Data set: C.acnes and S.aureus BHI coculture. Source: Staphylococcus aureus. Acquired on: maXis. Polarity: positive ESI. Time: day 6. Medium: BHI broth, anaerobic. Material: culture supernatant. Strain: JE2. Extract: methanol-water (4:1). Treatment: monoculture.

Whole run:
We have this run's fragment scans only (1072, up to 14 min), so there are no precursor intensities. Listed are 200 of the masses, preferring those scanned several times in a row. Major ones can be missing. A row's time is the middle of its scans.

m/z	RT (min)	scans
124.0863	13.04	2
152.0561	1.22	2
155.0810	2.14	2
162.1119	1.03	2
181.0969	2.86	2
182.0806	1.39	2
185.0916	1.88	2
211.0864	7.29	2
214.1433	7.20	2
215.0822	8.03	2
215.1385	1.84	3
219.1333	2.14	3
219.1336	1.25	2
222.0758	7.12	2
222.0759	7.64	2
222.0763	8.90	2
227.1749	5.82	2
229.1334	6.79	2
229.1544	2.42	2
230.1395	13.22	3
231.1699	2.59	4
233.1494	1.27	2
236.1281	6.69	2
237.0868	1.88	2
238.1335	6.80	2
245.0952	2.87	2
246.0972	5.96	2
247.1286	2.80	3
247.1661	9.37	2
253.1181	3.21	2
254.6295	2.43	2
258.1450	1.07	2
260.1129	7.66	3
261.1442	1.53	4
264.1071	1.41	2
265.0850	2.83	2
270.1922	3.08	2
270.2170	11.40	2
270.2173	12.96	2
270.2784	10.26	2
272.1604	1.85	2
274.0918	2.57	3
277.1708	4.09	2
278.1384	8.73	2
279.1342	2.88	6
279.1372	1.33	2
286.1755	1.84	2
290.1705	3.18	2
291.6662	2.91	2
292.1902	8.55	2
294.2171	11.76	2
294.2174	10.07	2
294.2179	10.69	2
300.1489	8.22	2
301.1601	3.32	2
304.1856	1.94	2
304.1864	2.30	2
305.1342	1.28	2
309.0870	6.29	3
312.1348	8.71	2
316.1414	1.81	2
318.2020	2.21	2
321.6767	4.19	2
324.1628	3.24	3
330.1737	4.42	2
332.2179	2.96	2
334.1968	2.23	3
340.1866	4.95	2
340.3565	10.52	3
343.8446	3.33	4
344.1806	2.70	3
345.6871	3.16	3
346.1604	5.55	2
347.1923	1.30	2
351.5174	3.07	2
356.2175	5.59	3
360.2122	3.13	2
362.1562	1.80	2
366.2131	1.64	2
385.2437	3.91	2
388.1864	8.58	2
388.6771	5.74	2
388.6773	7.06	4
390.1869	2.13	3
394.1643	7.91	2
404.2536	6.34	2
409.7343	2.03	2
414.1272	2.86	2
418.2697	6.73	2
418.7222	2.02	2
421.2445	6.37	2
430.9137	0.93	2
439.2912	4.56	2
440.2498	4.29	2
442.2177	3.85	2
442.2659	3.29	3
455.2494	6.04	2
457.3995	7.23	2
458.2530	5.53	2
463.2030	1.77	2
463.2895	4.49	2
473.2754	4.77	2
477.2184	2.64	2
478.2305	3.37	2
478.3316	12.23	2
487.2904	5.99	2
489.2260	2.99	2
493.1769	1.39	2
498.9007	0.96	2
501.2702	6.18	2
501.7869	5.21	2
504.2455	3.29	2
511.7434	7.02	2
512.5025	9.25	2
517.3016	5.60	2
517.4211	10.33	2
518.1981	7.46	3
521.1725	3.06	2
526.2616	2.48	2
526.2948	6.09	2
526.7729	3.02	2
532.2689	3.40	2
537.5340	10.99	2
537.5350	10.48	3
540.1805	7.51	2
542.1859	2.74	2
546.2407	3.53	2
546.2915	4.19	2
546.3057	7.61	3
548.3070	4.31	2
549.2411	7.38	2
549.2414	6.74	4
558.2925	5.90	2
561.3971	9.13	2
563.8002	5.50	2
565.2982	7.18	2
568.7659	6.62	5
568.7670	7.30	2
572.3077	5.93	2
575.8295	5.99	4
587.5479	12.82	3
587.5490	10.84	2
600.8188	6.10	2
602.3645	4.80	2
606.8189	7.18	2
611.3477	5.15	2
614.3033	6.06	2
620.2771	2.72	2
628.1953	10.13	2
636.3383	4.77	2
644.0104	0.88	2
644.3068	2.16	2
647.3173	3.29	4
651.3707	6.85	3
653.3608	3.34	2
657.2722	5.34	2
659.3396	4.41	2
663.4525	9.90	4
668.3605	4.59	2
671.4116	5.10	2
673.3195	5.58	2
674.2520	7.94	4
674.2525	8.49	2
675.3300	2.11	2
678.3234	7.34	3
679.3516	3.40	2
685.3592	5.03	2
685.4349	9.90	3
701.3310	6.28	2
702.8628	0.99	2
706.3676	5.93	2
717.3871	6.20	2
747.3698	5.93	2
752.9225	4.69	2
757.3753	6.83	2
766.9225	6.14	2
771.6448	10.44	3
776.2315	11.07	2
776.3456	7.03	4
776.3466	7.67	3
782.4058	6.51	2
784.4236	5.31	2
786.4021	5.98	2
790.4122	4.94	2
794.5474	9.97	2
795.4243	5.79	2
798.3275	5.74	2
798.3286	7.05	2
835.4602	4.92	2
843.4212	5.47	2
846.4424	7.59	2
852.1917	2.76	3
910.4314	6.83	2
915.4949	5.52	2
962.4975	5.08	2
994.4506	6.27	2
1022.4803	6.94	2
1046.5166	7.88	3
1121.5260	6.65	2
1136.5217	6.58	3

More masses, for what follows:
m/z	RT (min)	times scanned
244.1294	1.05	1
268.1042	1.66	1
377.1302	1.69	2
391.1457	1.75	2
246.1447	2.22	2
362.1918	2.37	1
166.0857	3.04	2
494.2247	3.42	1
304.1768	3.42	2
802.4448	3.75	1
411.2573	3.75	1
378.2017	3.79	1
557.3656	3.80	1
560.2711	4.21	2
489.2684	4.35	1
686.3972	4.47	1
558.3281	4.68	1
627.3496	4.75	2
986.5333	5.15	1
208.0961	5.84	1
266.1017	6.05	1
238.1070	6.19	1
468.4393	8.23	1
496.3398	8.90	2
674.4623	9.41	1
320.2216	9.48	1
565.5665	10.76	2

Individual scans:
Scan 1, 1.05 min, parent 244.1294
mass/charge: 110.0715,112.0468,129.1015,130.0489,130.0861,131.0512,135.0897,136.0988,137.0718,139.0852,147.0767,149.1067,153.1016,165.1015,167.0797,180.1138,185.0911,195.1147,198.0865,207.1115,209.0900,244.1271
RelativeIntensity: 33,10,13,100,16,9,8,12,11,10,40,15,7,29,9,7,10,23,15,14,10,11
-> Tentatively Pro-Gln, NC(=O)CCC(NC(=O)C1CCCN1)C(=O)O or a related isomer (C10H17N3O4, [M+H]+). Confidence 0.62.
Peak assignments: m/z 244.1271 C10H18N3O4+ precursor; m/z 198.0865 C8H12N3O3+ (C2H6O lost); m/z 185.0911 C8H13N2O3+ (C2H5NO lost); m/z 167.0797 C8H11N2O2+ (C2H7NO2 lost); m/z 165.1015 C9H13N2O+ (CH5NO3 lost); m/z 153.1016 C8H13N2O+ (C2H5NO3 lost); m/z 149.1067 C9H13N2+ (CH5NO4 lost); m/z 147.0767 C5H11N2O3+ (C5H7NO lost); m/z 139.0852 C7H11N2O+; m/z 136.0988 C8H12N2+•; m/z 130.0861 C6H12NO2+; m/z 130.0489 C5H8NO3+; m/z 129.1015 C6H13N2O+; m/z 110.0715 C5H8N3+

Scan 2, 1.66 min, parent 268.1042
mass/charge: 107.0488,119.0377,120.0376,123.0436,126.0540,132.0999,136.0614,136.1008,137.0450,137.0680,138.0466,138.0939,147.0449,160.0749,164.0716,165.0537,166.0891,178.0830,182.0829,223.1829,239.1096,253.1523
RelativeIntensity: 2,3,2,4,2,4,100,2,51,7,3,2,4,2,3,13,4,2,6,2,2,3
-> [M+H]+ of C10H13N5O4, probably Adenosine, Nc1ncnc2c1ncn2C1OC(CO)C(O)C1O. Confidence 0.88.
Ranked candidates for C10H13N5O4 [M+H]+: Adenosine, Nc1ncnc2c1ncn2C1OC(CO)C(O)C1O 0.88; something else 0.12
Peak assignments: m/z 137.0450 C5H5N4O+; m/z 136.0614 C5H6N5+ protonated adenine; m/z 123.0436 C7H7O2+

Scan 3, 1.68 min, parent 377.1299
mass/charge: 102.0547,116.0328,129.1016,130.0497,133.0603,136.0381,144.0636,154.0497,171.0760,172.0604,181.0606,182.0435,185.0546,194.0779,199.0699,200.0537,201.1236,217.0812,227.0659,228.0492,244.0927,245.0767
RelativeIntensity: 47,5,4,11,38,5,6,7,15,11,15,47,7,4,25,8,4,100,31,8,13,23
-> Tentatively Asp-Glu-Asn, NC(=O)CC(NC(=O)C(CCC(=O)O)NC(=O)C(N)CC(=O)O)C(=O)O or a related isomer (C13H20N4O9, [M+H]+). Confidence 0.65.
Peak assignments: m/z 245.0767 C9H13N2O6+; m/z 228.0492 C9H10NO6+; m/z 227.0659 C9H11N2O5+; m/z 217.0812 C8H13N2O5+; m/z 200.0537 C8H10NO5+; m/z 199.0699 C8H11N2O4+; m/z 185.0546 C7H9N2O4+; m/z 182.0435 C8H8NO4+; m/z 181.0606 C8H9N2O3+; m/z 172.0604 C7H10NO4+; m/z 171.0760 C7H11N2O3+; m/z 154.0497 C7H8NO3+; m/z 136.0381 C7H6NO2+; m/z 133.0603 C4H9N2O3+; m/z 130.0497 C5H8NO3+; m/z 129.1016 C6H13N2O+; m/z 116.0328 C4H6NO3+; m/z 102.0547 C4H8NO2+

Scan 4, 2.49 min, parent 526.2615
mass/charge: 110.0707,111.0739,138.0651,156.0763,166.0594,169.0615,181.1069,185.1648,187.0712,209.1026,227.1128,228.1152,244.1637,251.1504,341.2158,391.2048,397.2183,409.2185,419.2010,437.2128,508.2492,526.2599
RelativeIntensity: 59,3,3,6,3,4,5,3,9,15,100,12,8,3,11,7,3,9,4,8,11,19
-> Tentatively CC(C)CC(NC(=O)CNC(=O)C(N)CCC(=O)O)C(=O)NC(Cc1cnc[nH]1)C(=O)NC(C)C(=O)O or a related isomer (C22H35N7O8, [M+H]+). Confidence 0.52.
Ranked candidates for C22H35N7O8 [M+H]+: CC(C)CC(NC(=O)CNC(=O)C(N)CCC(=O)O)C(=O)NC(Cc1cnc[nH]1)C(=O)NC(C)C(=O)O 0.24; CCC(C)C(NC(=O)CNC(=O)C(N)CCC(=O)O)C(=O)NC(Cc1cnc[nH]1)C(=O)NC(C)C(=O)O (in silico) 0.03; something else 0.73
Peak assignments: m/z 526.2599 C22H36N7O8+ precursor; m/z 508.2492 C22H34N7O7+ (H2O lost); m/z 437.2128 C19H29N6O6+ (C3H7NO2 lost); m/z 409.2185 C18H29N6O5+; m/z 391.2048 C17H31N2O8+; m/z 244.1637 C11H22N3O3+; m/z 227.1128 C9H15N4O3+; m/z 209.1026 C9H13N4O2+; m/z 156.0763 C6H10N3O2+; m/z 110.0707 C5H8N3+

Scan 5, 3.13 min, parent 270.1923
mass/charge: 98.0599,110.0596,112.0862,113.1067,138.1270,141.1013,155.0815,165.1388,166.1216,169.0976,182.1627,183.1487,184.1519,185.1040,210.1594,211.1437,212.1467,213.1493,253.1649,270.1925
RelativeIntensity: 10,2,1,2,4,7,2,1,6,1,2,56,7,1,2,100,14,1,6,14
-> Tentatively cyclo(L-Leu-Arg), CC(C)CC1NC(=O)C(CCCNC(=N)N)NC1=O or a related isomer (C12H23N5O2, [M+H]+). Confidence 0.51.
Ranked candidates for C12H23N5O2 [M+H]+: cyclo(L-Leu-Arg), CC(C)CC1NC(=O)C(CCCNC(=N)N)NC1=O 0.36; CCC(C)C1NC(=O)C(CCCNC(=N)N)NC1=O (in silico) 0.08; something else 0.56
Peak assignments: m/z 270.1925 C12H24N5O2+ precursor; m/z 253.1649 C12H21N4O2+ (NH3 lost); m/z 211.1437 C11H19N2O2+ (CH5N3 lost); m/z 183.1487 C10H19N2O+ (C2H5N3O lost); m/z 166.1216 C10H16NO+; m/z 141.1013 C7H13N2O+; m/z 138.1270 C9H16N+; m/z 98.0599 C5H8NO+

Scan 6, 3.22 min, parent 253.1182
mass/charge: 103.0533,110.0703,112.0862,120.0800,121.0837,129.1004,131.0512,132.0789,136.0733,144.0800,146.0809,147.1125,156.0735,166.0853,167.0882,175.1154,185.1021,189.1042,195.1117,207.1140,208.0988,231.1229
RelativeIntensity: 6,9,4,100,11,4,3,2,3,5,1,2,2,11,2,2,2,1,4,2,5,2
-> Tentatively Ser-phe, NC(CO)C(=O)NC(Cc1ccccc1)C(=O)O or a related isomer (C12H16N2O4, [M+H]+). Confidence 0.66. Likely class: Carboxylic acids and derivatives.
Peak assignments: m/z 195.1117 C10H15N2O2+ (C2H2O2 lost); m/z 166.0853 C9H12NO2+ (C3H5NO2 lost); m/z 144.0800 C10H10N+; m/z 120.0800 C8H10N+; m/z 103.0533 C8H7+

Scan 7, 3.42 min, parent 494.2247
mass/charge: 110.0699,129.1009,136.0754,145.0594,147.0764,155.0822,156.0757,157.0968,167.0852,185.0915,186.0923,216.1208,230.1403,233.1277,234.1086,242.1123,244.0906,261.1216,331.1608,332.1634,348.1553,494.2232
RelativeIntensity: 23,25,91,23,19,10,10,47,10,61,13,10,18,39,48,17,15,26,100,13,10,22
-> Tentatively CC(NC(=O)CNC(=O)C(CO)NC(=O)C1CCCN1C(=O)C(N)Cc1ccc(O)cc1)C(=O)O or a related isomer (C22H31N5O8, [M+H]+). Confidence 0.68.
Peak assignments: m/z 494.2232 C22H32N5O8+ precursor; m/z 261.1216 C14H17N2O3+; m/z 244.0906 C9H14N3O5+; m/z 242.1123 C10H16N3O4+; m/z 233.1277 C13H17N2O2+; m/z 230.1403 C14H18N2O+•; m/z 185.0915 C8H13N2O3+; m/z 167.0852 C13H11+; m/z 157.0968 C7H13N2O2+; m/z 156.0757 C6H10N3O2+; m/z 147.0764 C5H11N2O3+; m/z 145.0594 C5H9N2O3+; m/z 136.0754 C8H10NO+; m/z 129.1009 C6H13N2O+; m/z 110.0699 C5H8N3+

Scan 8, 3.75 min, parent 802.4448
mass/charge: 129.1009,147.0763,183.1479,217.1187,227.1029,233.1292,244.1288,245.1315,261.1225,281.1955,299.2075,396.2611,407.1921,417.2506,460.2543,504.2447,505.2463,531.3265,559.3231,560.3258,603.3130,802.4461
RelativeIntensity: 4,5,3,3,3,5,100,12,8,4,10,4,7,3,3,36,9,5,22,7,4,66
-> Tentatively CC(NC(=O)C(N)CCCCN)C(=O)NC(C(=O)N1CCCC1C(=O)NC(Cc1ccc(O)cc1)C(=O)N1CCCC1C(=O)NC(CCC(N)=O)C(=O)O)C(C)C or a related isomer (C38H59N9O10, [M+H]+). Confidence 0.52. Likely class: Carboxylic acids and derivatives.
Peak assignments: m/z 802.4461 C38H60N9O10+ precursor; m/z 261.1225 C14H17N2O3+; m/z 147.0763 C5H11N2O3+; m/z 129.1009 C6H13N2O+

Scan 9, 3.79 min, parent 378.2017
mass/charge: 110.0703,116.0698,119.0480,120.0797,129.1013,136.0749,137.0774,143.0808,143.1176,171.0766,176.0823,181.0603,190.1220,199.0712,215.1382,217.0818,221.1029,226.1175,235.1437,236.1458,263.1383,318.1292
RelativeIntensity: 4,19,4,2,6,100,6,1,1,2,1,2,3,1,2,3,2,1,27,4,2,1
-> Likely Tyr-Val-Pro, CC(C)C(NC(=O)C(N)Cc1ccc(O)cc1)C(=O)N1CCCC1C(=O)O or a close isomer (C19H27N3O5, [M+H]+). Confidence 0.78. Likely class: Carboxylic acids and derivatives.
Peak assignments: m/z 235.1437 C13H19N2O2+; m/z 136.0749 C8H10NO+; m/z 129.1013 C6H13N2O+; m/z 116.0698 C5H10NO2+; m/z 110.0703 C5H8N3+

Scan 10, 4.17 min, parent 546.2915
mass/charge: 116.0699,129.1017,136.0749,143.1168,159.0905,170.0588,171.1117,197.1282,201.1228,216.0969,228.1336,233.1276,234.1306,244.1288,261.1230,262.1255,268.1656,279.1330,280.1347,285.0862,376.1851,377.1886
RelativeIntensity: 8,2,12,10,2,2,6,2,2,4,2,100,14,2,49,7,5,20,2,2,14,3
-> Tentatively CC(N)C(=O)NC(C(=O)N1CCCC1C(=O)NC(Cc1ccc(O)cc1)C(=O)N1CCCC1C(=O)O)C(C)C or a related isomer (C27H39N5O7, [M+H]+). Confidence 0.64. Likely class: Polypeptides.
Peak assignments: m/z 376.1851 C19H26N3O5+; m/z 279.1330 C14H19N2O4+; m/z 261.1230 C14H17N2O3+; m/z 233.1276 C13H17N2O2+; m/z 216.0969 C8H14N3O4+; m/z 171.1117 C8H15N2O2+; m/z 143.1168 C7H15N2O+; m/z 136.0749 C8H10NO+; m/z 116.0699 C5H10NO2+

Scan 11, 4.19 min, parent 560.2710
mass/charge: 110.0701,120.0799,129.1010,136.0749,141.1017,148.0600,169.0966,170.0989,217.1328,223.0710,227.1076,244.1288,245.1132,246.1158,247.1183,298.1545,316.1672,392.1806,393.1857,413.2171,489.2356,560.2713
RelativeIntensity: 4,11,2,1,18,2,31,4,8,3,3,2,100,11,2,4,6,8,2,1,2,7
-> Likely CC(N)C(=O)N1CCCC1C(=O)NC(Cc1ccccc1)C(=O)N1CCCC1C(=O)NC(CCC(=O)O)C(=O)O or a close isomer (C27H37N5O8, [M+H]+). Confidence 0.77. Likely class: Polypeptides.
Peak assignments: m/z 560.2713 C27H38N5O8+ precursor; m/z 392.1806 C19H26N3O6+; m/z 316.1672 C22H22NO+; m/z 245.1132 C10H17N2O5+; m/z 217.1328 C13H17N2O+; m/z 169.0966 C8H13N2O2+; m/z 141.1017 C7H13N2O+; m/z 120.0799 C8H10N+

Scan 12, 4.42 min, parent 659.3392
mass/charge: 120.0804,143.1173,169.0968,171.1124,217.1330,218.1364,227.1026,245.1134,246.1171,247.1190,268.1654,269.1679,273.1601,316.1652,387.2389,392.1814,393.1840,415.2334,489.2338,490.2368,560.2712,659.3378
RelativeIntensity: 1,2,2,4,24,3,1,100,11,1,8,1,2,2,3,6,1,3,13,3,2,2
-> Likely CC(NC(=O)C(N)C(C)C)C(=O)N1CCCC1C(=O)NC(Cc1ccccc1)C(=O)N1CCCC1C(=O)NC(CCC(=O)O)C(=O)O or a close isomer (C32H46N6O9, [M+H]+). Confidence 0.80. Likely class: Carboxylic acids and derivatives.
Peak assignments: m/z 659.3378 C32H47N6O9+ precursor; m/z 245.1134 C11H13N6O+; m/z 217.1330 C13H17N2O+

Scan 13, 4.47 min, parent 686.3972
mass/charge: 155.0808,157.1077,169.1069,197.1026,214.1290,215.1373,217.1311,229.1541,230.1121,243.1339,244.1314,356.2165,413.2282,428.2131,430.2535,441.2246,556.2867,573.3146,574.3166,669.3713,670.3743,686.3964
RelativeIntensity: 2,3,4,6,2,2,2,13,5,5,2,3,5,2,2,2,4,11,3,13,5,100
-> Tentatively CCC(C)C(NC(=O)C1CCCN1C(=O)C(Cc1ccccc1)NC(=O)C1CCCN1C(=O)CNC(=O)C(N)CCCNC(=N)N)C(=O)O or a related isomer (C33H51N9O7, [M+H]+). Confidence 0.64. Likely class: Polypeptides.
Peak assignments: m/z 686.3964 C33H52N9O7+ precursor; m/z 669.3713 C33H49N8O7+ (NH3 lost); m/z 573.3146 C32H41N6O4+; m/z 441.2246 C26H33O6+; m/z 244.1314 C15H18NO2+; m/z 230.1121 C9H16N3O4+; m/z 229.1541 C11H21N2O3+; m/z 217.1311 C11H15N5+•; m/z 215.1373 C10H19N2O3+; m/z 214.1290 C8H16N5O2+; m/z 197.1026 C8H13N4O2+; m/z 169.1069 C7H13N4O+; m/z 157.1077 C6H13N4O+; m/z 155.0808 C7H11N2O2+

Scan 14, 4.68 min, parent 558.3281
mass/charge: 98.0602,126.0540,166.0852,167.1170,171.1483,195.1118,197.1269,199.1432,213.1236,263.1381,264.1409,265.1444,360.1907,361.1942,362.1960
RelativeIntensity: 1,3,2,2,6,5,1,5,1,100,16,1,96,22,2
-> Likely CC(C)C(N)C(=O)NC(C(=O)N1CCCC1C(=O)N1CCCC1C(=O)NC(Cc1ccccc1)C(=O)O)C(C)C or a close isomer (C29H43N5O6, [M+H]+). Confidence 0.78.
Peak assignments: m/z 360.1907 C19H26N3O4+; m/z 263.1381 C14H19N2O3+; m/z 199.1432 C10H19N2O2+; m/z 195.1118 C10H15N2O2+; m/z 171.1483 C9H19N2O+

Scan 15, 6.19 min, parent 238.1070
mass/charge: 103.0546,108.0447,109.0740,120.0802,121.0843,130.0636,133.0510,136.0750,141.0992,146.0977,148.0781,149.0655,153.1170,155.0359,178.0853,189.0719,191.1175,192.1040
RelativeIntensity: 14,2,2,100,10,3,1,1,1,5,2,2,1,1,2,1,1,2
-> [M+H]+ of C12H15NO4: N-lactoyl-phenylalanine, CC(O)C(=O)NC(Cc1ccccc1)C(=O)O. Confidence 0.91. Likely class: Carboxylic acids and derivatives.
Ranked candidates for C12H15NO4 [M+H]+: N-lactoyl-phenylalanine, CC(O)C(=O)NC(Cc1ccccc1)C(=O)O 0.91; something else 0.09
Peak assignments: m/z 120.0802 C8H10N+ phenylalanine immonium; m/z 103.0546 C8H7+

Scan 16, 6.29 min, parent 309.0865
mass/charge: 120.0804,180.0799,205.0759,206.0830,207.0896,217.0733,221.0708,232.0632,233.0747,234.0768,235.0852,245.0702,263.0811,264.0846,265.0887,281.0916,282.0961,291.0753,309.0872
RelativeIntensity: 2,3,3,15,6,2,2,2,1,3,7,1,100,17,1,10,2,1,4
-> [M+H]+ of C17H12N2O4, probably Flazin, O=C(O)c1cc2c([nH]c3ccccc32)c(-c2ccc(CO)o2)n1. Confidence 0.81. Likely class: Harmala alkaloids.
Ranked candidates for C17H12N2O4 [M+H]+: Flazin, O=C(O)c1cc2c([nH]c3ccccc32)c(-c2ccc(CO)o2)n1 0.81; something else 0.19
Peak assignments: m/z 309.0872 C17H13N2O4+ precursor; m/z 281.0916 C16H13N2O3+ (CO lost); m/z 263.0811 C16H11N2O2+ (CH2O2 lost); m/z 235.0852 C15H11N2O+ (C2H2O3 lost); m/z 206.0830 C14H10N2+•

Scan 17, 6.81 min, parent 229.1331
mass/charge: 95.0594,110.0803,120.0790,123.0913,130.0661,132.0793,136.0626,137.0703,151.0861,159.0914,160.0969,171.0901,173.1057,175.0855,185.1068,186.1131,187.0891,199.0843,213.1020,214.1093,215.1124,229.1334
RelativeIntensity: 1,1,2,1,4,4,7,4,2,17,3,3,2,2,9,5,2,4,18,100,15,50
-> [M+H]+ of C14H16N2O, probably Aureusimine B, CC(C)c1ncc(Cc2ccccc2)[nH]c1=O. Confidence 0.72.
Ranked candidates for C14H16N2O [M+H]+: Aureusimine B, CC(C)c1ncc(Cc2ccccc2)[nH]c1=O 0.72; something else 0.28
Peak assignments: m/z 229.1334 C14H17N2O+ precursor; m/z 214.1093 C13H14N2O+•; m/z 213.1020 C13H13N2O+ (CH4 lost); m/z 185.1068 C12H13N2+ (C2H4O lost); m/z 159.0914 C10H11N2+ (C4H6O lost); m/z 132.0793 C9H10N+ (C5H7NO lost)

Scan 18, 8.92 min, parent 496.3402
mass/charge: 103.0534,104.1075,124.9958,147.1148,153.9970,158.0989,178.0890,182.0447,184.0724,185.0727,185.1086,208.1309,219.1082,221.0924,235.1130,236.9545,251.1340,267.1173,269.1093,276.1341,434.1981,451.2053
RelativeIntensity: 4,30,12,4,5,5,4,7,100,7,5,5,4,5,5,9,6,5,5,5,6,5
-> Level 3: LPC 16:0 | C24H50NO7P | [M+H]+.
Peak assignments: m/z 221.0924 C9H18O4P+; m/z 184.0724 C5H15NO4P+; m/z 182.0447 C8H8NO4+; m/z 103.0534 C8H7+

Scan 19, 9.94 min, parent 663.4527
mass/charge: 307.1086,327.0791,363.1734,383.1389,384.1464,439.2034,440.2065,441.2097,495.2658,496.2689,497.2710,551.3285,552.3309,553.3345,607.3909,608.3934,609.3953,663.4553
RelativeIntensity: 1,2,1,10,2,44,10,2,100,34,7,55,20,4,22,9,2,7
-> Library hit: Tris(2,4-di-tert-butylphenyl)phosphate; C42H63O4P; [M+H]+; CC(C)(C)c1ccc(OP(=O)(Oc2ccc(C(C)(C)C)cc2C(C)(C)C)Oc2ccc(C(C)(C)C)cc2C(C)(C)C)c(C(C)(C)C)c1. Belongs to Organic acids and derivatives > Organic phosphoric acids and derivatives.
Peak assignments: m/z 663.4553 C42H64O4P+ precursor; m/z 607.3909 C38H56O4P+ (C4H8 lost); m/z 551.3285 C34H48O4P+; m/z 495.2658 C30H40O4P+; m/z 383.1389 C22H24O4P+

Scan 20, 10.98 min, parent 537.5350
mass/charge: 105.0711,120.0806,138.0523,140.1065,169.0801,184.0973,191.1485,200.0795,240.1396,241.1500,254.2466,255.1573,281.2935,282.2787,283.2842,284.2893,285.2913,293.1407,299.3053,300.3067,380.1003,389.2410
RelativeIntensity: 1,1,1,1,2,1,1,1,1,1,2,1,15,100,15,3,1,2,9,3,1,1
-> Tentatively N-[2-(hexadecanoylamino)ethyl]hexadecanamide, CCCCCCCCCCCCCCCC(=O)NCCNC(=O)CCCCCCCCCCCCCCC or a related isomer (C34H68N2O2, [M+H]+). Confidence 0.67. Likely class: Fatty Acyls.
Peak assignments: m/z 299.3053 C18H39N2O+; m/z 282.2787 C18H36NO+; m/z 281.2935 C18H37N2+

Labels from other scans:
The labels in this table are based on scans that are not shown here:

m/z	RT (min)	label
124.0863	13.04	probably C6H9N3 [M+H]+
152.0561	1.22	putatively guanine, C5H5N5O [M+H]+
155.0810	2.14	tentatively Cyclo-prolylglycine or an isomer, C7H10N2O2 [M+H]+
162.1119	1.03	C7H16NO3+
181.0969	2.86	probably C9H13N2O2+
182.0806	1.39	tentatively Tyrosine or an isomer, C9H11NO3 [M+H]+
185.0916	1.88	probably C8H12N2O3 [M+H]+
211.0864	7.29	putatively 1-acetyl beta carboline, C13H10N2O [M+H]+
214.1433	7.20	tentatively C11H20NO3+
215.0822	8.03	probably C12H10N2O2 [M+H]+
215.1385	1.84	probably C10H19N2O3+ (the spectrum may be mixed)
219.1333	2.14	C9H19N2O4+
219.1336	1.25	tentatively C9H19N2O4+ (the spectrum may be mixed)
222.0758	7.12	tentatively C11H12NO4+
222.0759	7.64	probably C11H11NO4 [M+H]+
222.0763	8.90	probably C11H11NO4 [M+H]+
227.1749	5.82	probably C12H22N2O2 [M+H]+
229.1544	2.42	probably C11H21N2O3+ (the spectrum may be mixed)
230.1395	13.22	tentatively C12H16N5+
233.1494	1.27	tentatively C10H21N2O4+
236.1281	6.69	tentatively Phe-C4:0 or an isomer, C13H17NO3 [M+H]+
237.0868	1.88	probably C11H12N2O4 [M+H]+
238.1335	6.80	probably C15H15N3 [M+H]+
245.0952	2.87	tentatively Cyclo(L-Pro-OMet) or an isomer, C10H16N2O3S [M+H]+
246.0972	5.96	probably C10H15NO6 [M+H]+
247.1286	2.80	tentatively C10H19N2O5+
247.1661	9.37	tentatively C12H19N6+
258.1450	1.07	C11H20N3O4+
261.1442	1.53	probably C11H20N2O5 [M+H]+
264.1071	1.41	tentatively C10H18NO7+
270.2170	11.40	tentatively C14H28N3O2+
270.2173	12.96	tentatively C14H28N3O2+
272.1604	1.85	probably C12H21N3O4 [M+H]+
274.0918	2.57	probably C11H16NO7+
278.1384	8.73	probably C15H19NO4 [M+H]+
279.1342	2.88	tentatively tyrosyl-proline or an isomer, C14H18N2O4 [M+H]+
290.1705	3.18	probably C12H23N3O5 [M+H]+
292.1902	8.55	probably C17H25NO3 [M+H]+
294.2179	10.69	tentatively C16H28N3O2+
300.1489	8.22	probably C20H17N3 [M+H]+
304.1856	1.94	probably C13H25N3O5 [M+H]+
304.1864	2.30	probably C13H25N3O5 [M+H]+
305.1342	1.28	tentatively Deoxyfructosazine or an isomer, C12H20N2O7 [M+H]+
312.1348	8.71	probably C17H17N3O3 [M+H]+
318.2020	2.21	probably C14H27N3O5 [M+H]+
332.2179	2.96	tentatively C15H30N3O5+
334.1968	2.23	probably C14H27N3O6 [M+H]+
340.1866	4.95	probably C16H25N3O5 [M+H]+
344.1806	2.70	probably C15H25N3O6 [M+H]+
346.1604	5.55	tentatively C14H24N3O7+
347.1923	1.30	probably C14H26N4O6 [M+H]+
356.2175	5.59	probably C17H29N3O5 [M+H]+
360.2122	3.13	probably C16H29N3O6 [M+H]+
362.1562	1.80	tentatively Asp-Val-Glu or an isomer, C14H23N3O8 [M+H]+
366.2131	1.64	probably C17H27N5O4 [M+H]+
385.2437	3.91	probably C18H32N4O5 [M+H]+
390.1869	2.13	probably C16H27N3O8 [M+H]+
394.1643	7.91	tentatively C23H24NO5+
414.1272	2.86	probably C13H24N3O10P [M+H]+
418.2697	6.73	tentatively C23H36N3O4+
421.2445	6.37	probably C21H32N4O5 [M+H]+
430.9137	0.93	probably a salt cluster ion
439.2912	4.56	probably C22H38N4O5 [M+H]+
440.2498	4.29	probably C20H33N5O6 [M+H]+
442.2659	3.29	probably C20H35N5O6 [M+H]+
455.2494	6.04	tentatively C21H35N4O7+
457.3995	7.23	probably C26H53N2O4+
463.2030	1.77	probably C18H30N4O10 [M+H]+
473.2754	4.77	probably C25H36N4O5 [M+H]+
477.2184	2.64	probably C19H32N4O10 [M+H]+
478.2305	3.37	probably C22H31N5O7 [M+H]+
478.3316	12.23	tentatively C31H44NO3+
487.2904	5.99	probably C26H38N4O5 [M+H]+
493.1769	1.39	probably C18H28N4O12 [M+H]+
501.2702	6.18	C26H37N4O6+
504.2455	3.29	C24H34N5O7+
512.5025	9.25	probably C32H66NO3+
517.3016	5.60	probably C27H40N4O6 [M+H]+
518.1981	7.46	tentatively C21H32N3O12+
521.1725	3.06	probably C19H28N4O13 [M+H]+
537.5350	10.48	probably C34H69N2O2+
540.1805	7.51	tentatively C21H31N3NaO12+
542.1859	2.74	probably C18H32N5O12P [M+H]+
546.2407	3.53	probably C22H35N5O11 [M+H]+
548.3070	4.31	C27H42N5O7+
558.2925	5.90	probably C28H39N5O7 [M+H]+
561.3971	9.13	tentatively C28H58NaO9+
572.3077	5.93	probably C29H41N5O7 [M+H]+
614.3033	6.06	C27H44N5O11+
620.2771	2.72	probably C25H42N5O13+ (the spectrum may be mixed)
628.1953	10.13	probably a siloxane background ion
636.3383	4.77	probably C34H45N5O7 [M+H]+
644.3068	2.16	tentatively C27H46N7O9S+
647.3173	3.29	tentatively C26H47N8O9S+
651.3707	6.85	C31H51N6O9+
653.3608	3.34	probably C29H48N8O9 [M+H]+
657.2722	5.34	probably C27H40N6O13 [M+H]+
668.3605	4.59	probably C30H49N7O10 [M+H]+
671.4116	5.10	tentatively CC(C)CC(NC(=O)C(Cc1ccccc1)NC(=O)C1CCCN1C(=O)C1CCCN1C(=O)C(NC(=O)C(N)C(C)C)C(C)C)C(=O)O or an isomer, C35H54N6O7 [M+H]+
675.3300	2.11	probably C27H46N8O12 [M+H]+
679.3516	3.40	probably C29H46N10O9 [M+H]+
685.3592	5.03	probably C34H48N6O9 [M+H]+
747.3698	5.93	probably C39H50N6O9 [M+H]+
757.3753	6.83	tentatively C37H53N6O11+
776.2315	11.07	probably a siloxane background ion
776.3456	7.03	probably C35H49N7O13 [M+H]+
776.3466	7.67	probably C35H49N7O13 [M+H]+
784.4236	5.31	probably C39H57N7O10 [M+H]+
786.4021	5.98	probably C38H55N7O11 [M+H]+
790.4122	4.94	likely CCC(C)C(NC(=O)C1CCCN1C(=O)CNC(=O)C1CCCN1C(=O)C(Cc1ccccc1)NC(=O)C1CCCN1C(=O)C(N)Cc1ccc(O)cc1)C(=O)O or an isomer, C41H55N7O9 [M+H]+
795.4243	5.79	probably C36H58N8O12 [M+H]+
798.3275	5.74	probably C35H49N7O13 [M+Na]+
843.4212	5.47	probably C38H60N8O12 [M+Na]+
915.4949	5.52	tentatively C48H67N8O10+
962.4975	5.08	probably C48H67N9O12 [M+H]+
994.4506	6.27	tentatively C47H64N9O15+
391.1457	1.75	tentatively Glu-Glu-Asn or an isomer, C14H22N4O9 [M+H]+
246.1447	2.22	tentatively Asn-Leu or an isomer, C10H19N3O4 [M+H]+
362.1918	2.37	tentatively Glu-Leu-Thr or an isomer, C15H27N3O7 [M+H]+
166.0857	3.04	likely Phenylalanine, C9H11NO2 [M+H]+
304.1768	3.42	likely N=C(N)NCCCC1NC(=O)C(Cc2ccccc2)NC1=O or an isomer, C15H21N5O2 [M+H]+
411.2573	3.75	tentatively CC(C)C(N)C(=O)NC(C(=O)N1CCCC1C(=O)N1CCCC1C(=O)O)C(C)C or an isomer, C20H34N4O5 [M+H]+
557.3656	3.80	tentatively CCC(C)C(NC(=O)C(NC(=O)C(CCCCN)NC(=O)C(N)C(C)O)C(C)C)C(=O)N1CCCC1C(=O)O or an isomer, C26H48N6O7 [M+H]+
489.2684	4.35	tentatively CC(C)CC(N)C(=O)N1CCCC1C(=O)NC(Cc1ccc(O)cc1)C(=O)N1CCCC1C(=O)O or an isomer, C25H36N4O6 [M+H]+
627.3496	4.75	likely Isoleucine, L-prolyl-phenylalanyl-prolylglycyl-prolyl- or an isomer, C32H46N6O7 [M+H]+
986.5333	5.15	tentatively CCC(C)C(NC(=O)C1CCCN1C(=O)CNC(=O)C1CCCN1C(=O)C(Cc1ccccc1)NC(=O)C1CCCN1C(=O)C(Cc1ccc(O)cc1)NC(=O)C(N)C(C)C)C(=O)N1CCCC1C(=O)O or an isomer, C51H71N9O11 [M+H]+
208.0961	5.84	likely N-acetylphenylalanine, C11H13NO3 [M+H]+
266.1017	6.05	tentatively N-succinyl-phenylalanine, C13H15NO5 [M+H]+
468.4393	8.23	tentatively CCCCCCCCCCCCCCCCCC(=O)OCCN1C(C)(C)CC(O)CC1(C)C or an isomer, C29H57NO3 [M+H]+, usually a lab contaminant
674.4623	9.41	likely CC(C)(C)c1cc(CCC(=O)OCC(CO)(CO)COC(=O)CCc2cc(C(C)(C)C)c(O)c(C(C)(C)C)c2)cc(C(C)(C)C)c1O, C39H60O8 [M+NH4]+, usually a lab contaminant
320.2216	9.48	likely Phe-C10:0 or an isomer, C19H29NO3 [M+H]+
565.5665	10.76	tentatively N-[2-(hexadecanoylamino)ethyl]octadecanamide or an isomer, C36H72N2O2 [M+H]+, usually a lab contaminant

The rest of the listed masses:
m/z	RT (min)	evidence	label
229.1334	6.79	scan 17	likely Aureusimine B, C14H16N2O [M+H]+
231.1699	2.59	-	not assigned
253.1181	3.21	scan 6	tentatively Ser-phe or an isomer, C12H16N2O4 [M+H]+
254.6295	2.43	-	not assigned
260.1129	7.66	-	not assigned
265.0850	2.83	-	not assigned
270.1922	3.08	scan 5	tentatively cyclo(L-Leu-Arg) or an isomer, C12H23N5O2 [M+H]+
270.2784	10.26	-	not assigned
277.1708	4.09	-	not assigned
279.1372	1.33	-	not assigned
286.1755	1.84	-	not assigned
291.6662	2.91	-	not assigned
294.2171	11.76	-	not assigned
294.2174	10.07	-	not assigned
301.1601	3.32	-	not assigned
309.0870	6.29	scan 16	likely Flazin, C17H12N2O4 [M+H]+
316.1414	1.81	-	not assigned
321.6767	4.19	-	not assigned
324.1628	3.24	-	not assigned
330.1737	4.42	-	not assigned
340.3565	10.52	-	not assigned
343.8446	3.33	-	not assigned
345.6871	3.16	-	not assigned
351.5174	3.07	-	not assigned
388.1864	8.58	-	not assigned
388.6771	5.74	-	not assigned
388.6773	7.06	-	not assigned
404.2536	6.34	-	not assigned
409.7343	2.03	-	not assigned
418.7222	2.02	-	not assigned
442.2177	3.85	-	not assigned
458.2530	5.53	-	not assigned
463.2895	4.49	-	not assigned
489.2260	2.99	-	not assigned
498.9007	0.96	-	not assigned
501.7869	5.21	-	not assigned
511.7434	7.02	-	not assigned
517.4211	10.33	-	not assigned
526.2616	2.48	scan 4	tentatively CC(C)CC(NC(=O)CNC(=O)C(N)CCC(=O)O)C(=O)NC(Cc1cnc[nH]1)C(=O)NC(C)C(=O)O or an isomer, C22H35N7O8 [M+H]+
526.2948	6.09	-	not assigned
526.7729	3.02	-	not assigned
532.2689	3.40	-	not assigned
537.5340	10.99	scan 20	tentatively N-[2-(hexadecanoylamino)ethyl]hexadecanamide or an isomer, C34H68N2O2 [M+H]+, usually a lab contaminant
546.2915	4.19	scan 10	tentatively CC(N)C(=O)NC(C(=O)N1CCCC1C(=O)NC(Cc1ccc(O)cc1)C(=O)N1CCCC1C(=O)O)C(C)C or an isomer, C27H39N5O7 [M+H]+
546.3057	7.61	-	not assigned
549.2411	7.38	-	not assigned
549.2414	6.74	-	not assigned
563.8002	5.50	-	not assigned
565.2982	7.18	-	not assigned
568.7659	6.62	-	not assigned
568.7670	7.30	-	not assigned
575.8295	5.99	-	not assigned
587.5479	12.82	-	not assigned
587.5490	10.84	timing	probably [M+Na]+ of the molecule that gives 565.5665 (tentatively N-[2-(hexadecanoylamino)ethyl]octadecanamide or an isomer), usually a lab contaminant
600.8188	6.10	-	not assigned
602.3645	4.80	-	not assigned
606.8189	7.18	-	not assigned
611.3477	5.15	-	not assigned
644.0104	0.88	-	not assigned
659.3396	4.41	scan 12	likely CC(NC(=O)C(N)C(C)C)C(=O)N1CCCC1C(=O)NC(Cc1ccccc1)C(=O)N1CCCC1C(=O)NC(CCC(=O)O)C(=O)O or an isomer, C32H46N6O9 [M+H]+
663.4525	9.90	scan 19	putatively Tris(2,4-di-tert-butylphenyl)phosphate, C42H63O4P [M+H]+, usually a lab contaminant
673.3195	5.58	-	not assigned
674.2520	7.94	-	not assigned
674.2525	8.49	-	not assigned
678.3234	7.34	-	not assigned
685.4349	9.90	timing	probably [M+Na]+ of the molecule that gives 663.4525 (putatively Tris(2,4-di-tert-butylphenyl)phosphate), usually a lab contaminant
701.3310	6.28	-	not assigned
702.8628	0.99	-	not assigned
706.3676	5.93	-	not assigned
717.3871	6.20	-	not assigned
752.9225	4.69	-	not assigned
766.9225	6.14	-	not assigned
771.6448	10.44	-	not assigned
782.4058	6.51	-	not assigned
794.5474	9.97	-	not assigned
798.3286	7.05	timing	probably [M+Na]+ of the molecule that gives 776.3456 (C35H49N7O13)
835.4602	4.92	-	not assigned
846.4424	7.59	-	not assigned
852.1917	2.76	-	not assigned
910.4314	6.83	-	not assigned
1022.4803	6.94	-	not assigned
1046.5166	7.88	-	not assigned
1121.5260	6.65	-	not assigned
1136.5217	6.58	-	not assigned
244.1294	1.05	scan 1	tentatively Pro-Gln or an isomer, C10H17N3O4 [M+H]+
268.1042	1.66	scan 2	likely Adenosine, C10H13N5O4 [M+H]+
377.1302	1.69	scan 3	tentatively Asp-Glu-Asn or an isomer, C13H20N4O9 [M+H]+
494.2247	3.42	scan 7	tentatively CC(NC(=O)CNC(=O)C(CO)NC(=O)C1CCCN1C(=O)C(N)Cc1ccc(O)cc1)C(=O)O or an isomer, C22H31N5O8 [M+H]+
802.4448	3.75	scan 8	tentatively CC(NC(=O)C(N)CCCCN)C(=O)NC(C(=O)N1CCCC1C(=O)NC(Cc1ccc(O)cc1)C(=O)N1CCCC1C(=O)NC(CCC(N)=O)C(=O)O)C(C)C or an isomer, C38H59N9O10 [M+H]+
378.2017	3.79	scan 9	likely Tyr-Val-Pro or an isomer, C19H27N3O5 [M+H]+
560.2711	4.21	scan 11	likely CC(N)C(=O)N1CCCC1C(=O)NC(Cc1ccccc1)C(=O)N1CCCC1C(=O)NC(CCC(=O)O)C(=O)O or an isomer, C27H37N5O8 [M+H]+
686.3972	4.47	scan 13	tentatively CCC(C)C(NC(=O)C1CCCN1C(=O)C(Cc1ccccc1)NC(=O)C1CCCN1C(=O)CNC(=O)C(N)CCCNC(=N)N)C(=O)O or an isomer, C33H51N9O7 [M+H]+
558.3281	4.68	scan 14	likely CC(C)C(N)C(=O)NC(C(=O)N1CCCC1C(=O)N1CCCC1C(=O)NC(Cc1ccccc1)C(=O)O)C(C)C or an isomer, C29H43N5O6 [M+H]+
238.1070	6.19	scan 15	N-lactoyl-phenylalanine, C12H15NO4 [M+H]+
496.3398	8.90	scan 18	LPC 16:0, C24H50NO7P [M+H]+

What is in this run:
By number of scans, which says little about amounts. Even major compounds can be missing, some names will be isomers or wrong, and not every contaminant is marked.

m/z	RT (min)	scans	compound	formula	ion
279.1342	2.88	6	tentatively tyrosyl-proline or an isomer	C14H18N2O4	[M+H]+
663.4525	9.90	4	putatively Tris(2,4-di-tert-butylphenyl)phosphate, usually a lab contaminant	C42H63O4P	[M+H]+
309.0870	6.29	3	likely Flazin	C17H12N2O4	[M+H]+
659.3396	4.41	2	likely CC(NC(=O)C(N)C(C)C)C(=O)N1CCCC1C(=O)NC(Cc1ccccc1)C(=O)N1CCCC1C(=O)NC(CCC(=O)O)C(=O)O or an isomer	C32H46N6O9	[M+H]+
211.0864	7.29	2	putatively 1-acetyl beta carboline	C13H10N2O	[M+H]+
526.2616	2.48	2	tentatively CC(C)CC(NC(=O)CNC(=O)C(N)CCC(=O)O)C(=O)NC(Cc1cnc[nH]1)C(=O)NC(C)C(=O)O or an isomer	C22H35N7O8	[M+H]+
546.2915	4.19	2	tentatively CC(N)C(=O)NC(C(=O)N1CCCC1C(=O)NC(Cc1ccc(O)cc1)C(=O)N1CCCC1C(=O)O)C(C)C or an isomer	C27H39N5O7	[M+H]+
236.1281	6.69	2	tentatively Phe-C4:0 or an isomer	C13H17NO3	[M+H]+
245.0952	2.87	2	tentatively Cyclo(L-Pro-OMet) or an isomer	C10H16N2O3S	[M+H]+
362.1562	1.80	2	tentatively Asp-Val-Glu or an isomer	C14H23N3O8	[M+H]+
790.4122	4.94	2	likely CCC(C)C(NC(=O)C1CCCN1C(=O)CNC(=O)C1CCCN1C(=O)C(Cc1ccccc1)NC(=O)C1CCCN1C(=O)C(N)Cc1ccc(O)cc1)C(=O)O or an isomer	C41H55N7O9	[M+H]+
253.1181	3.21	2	tentatively Ser-phe or an isomer	C12H16N2O4	[M+H]+
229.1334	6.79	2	likely Aureusimine B	C14H16N2O	[M+H]+
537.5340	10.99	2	tentatively N-[2-(hexadecanoylamino)ethyl]hexadecanamide or an isomer, usually a lab contaminant	C34H68N2O2	[M+H]+
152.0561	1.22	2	putatively guanine	C5H5N5O	[M+H]+
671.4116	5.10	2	tentatively CC(C)CC(NC(=O)C(Cc1ccccc1)NC(=O)C1CCCN1C(=O)C1CCCN1C(=O)C(NC(=O)C(N)C(C)C)C(C)C)C(=O)O or an isomer	C35H54N6O7	[M+H]+
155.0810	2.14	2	tentatively Cyclo-prolylglycine or an isomer	C7H10N2O2	[M+H]+
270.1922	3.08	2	tentatively cyclo(L-Leu-Arg) or an isomer	C12H23N5O2	[M+H]+
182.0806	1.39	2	tentatively Tyrosine or an isomer	C9H11NO3	[M+H]+
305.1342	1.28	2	tentatively Deoxyfructosazine or an isomer	C12H20N2O7	[M+H]+
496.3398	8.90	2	LPC 16:0	C24H50NO7P	[M+H]+
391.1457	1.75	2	tentatively Glu-Glu-Asn or an isomer	C14H22N4O9	[M+H]+
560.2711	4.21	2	likely CC(N)C(=O)N1CCCC1C(=O)NC(Cc1ccccc1)C(=O)N1CCCC1C(=O)NC(CCC(=O)O)C(=O)O or an isomer	C27H37N5O8	[M+H]+
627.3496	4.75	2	likely Isoleucine, L-prolyl-phenylalanyl-prolylglycyl-prolyl- or an isomer	C32H46N6O7	[M+H]+
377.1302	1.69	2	tentatively Asp-Glu-Asn or an isomer	C13H20N4O9	[M+H]+
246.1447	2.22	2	tentatively Asn-Leu or an isomer	C10H19N3O4	[M+H]+
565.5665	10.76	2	tentatively N-[2-(hexadecanoylamino)ethyl]octadecanamide or an isomer, usually a lab contaminant	C36H72N2O2	[M+H]+
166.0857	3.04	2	likely Phenylalanine	C9H11NO2	[M+H]+
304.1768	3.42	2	likely N=C(N)NCCCC1NC(=O)C(Cc2ccccc2)NC1=O or an isomer	C15H21N5O2	[M+H]+
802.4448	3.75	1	tentatively CC(NC(=O)C(N)CCCCN)C(=O)NC(C(=O)N1CCCC1C(=O)NC(Cc1ccc(O)cc1)C(=O)N1CCCC1C(=O)NC(CCC(N)=O)C(=O)O)C(C)C or an isomer	C38H59N9O10	[M+H]+
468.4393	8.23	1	tentatively CCCCCCCCCCCCCCCCCC(=O)OCCN1C(C)(C)CC(O)CC1(C)C or an isomer, usually a lab contaminant	C29H57NO3	[M+H]+
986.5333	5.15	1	tentatively CCC(C)C(NC(=O)C1CCCN1C(=O)CNC(=O)C1CCCN1C(=O)C(Cc1ccccc1)NC(=O)C1CCCN1C(=O)C(Cc1ccc(O)cc1)NC(=O)C(N)C(C)C)C(=O)N1CCCC1C(=O)O or an isomer	C51H71N9O11	[M+H]+
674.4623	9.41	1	likely CC(C)(C)c1cc(CCC(=O)OCC(CO)(CO)COC(=O)CCc2cc(C(C)(C)C)c(O)c(C(C)(C)C)c2)cc(C(C)(C)C)c1O, usually a lab contaminant	C39H60O8	[M+NH4]+
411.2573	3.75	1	tentatively CC(C)C(N)C(=O)NC(C(=O)N1CCCC1C(=O)N1CCCC1C(=O)O)C(C)C or an isomer	C20H34N4O5	[M+H]+
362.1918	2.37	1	tentatively Glu-Leu-Thr or an isomer	C15H27N3O7	[M+H]+
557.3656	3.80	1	tentatively CCC(C)C(NC(=O)C(NC(=O)C(CCCCN)NC(=O)C(N)C(C)O)C(C)C)C(=O)N1CCCC1C(=O)O or an isomer	C26H48N6O7	[M+H]+
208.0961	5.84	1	likely N-acetylphenylalanine	C11H13NO3	[M+H]+
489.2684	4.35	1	tentatively CC(C)CC(N)C(=O)N1CCCC1C(=O)NC(Cc1ccc(O)cc1)C(=O)N1CCCC1C(=O)O or an isomer	C25H36N4O6	[M+H]+
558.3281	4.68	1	likely CC(C)C(N)C(=O)NC(C(=O)N1CCCC1C(=O)N1CCCC1C(=O)NC(Cc1ccccc1)C(=O)O)C(C)C or an isomer	C29H43N5O6	[M+H]+
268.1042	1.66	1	likely Adenosine	C10H13N5O4	[M+H]+
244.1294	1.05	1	tentatively Pro-Gln or an isomer	C10H17N3O4	[M+H]+
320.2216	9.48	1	likely Phe-C10:0 or an isomer	C19H29NO3	[M+H]+
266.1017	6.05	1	tentatively N-succinyl-phenylalanine	C13H15NO5	[M+H]+
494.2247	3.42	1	tentatively CC(NC(=O)CNC(=O)C(CO)NC(=O)C1CCCN1C(=O)C(N)Cc1ccc(O)cc1)C(=O)O or an isomer	C22H31N5O8	[M+H]+
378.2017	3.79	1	likely Tyr-Val-Pro or an isomer	C19H27N3O5	[M+H]+
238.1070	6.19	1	N-lactoyl-phenylalanine	C12H15NO4	[M+H]+
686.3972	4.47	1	tentatively CCC(C)C(NC(=O)C1CCCN1C(=O)C(Cc1ccccc1)NC(=O)C1CCCN1C(=O)CNC(=O)C(N)CCCNC(=N)N)C(=O)O or an isomer	C33H51N9O7	[M+H]+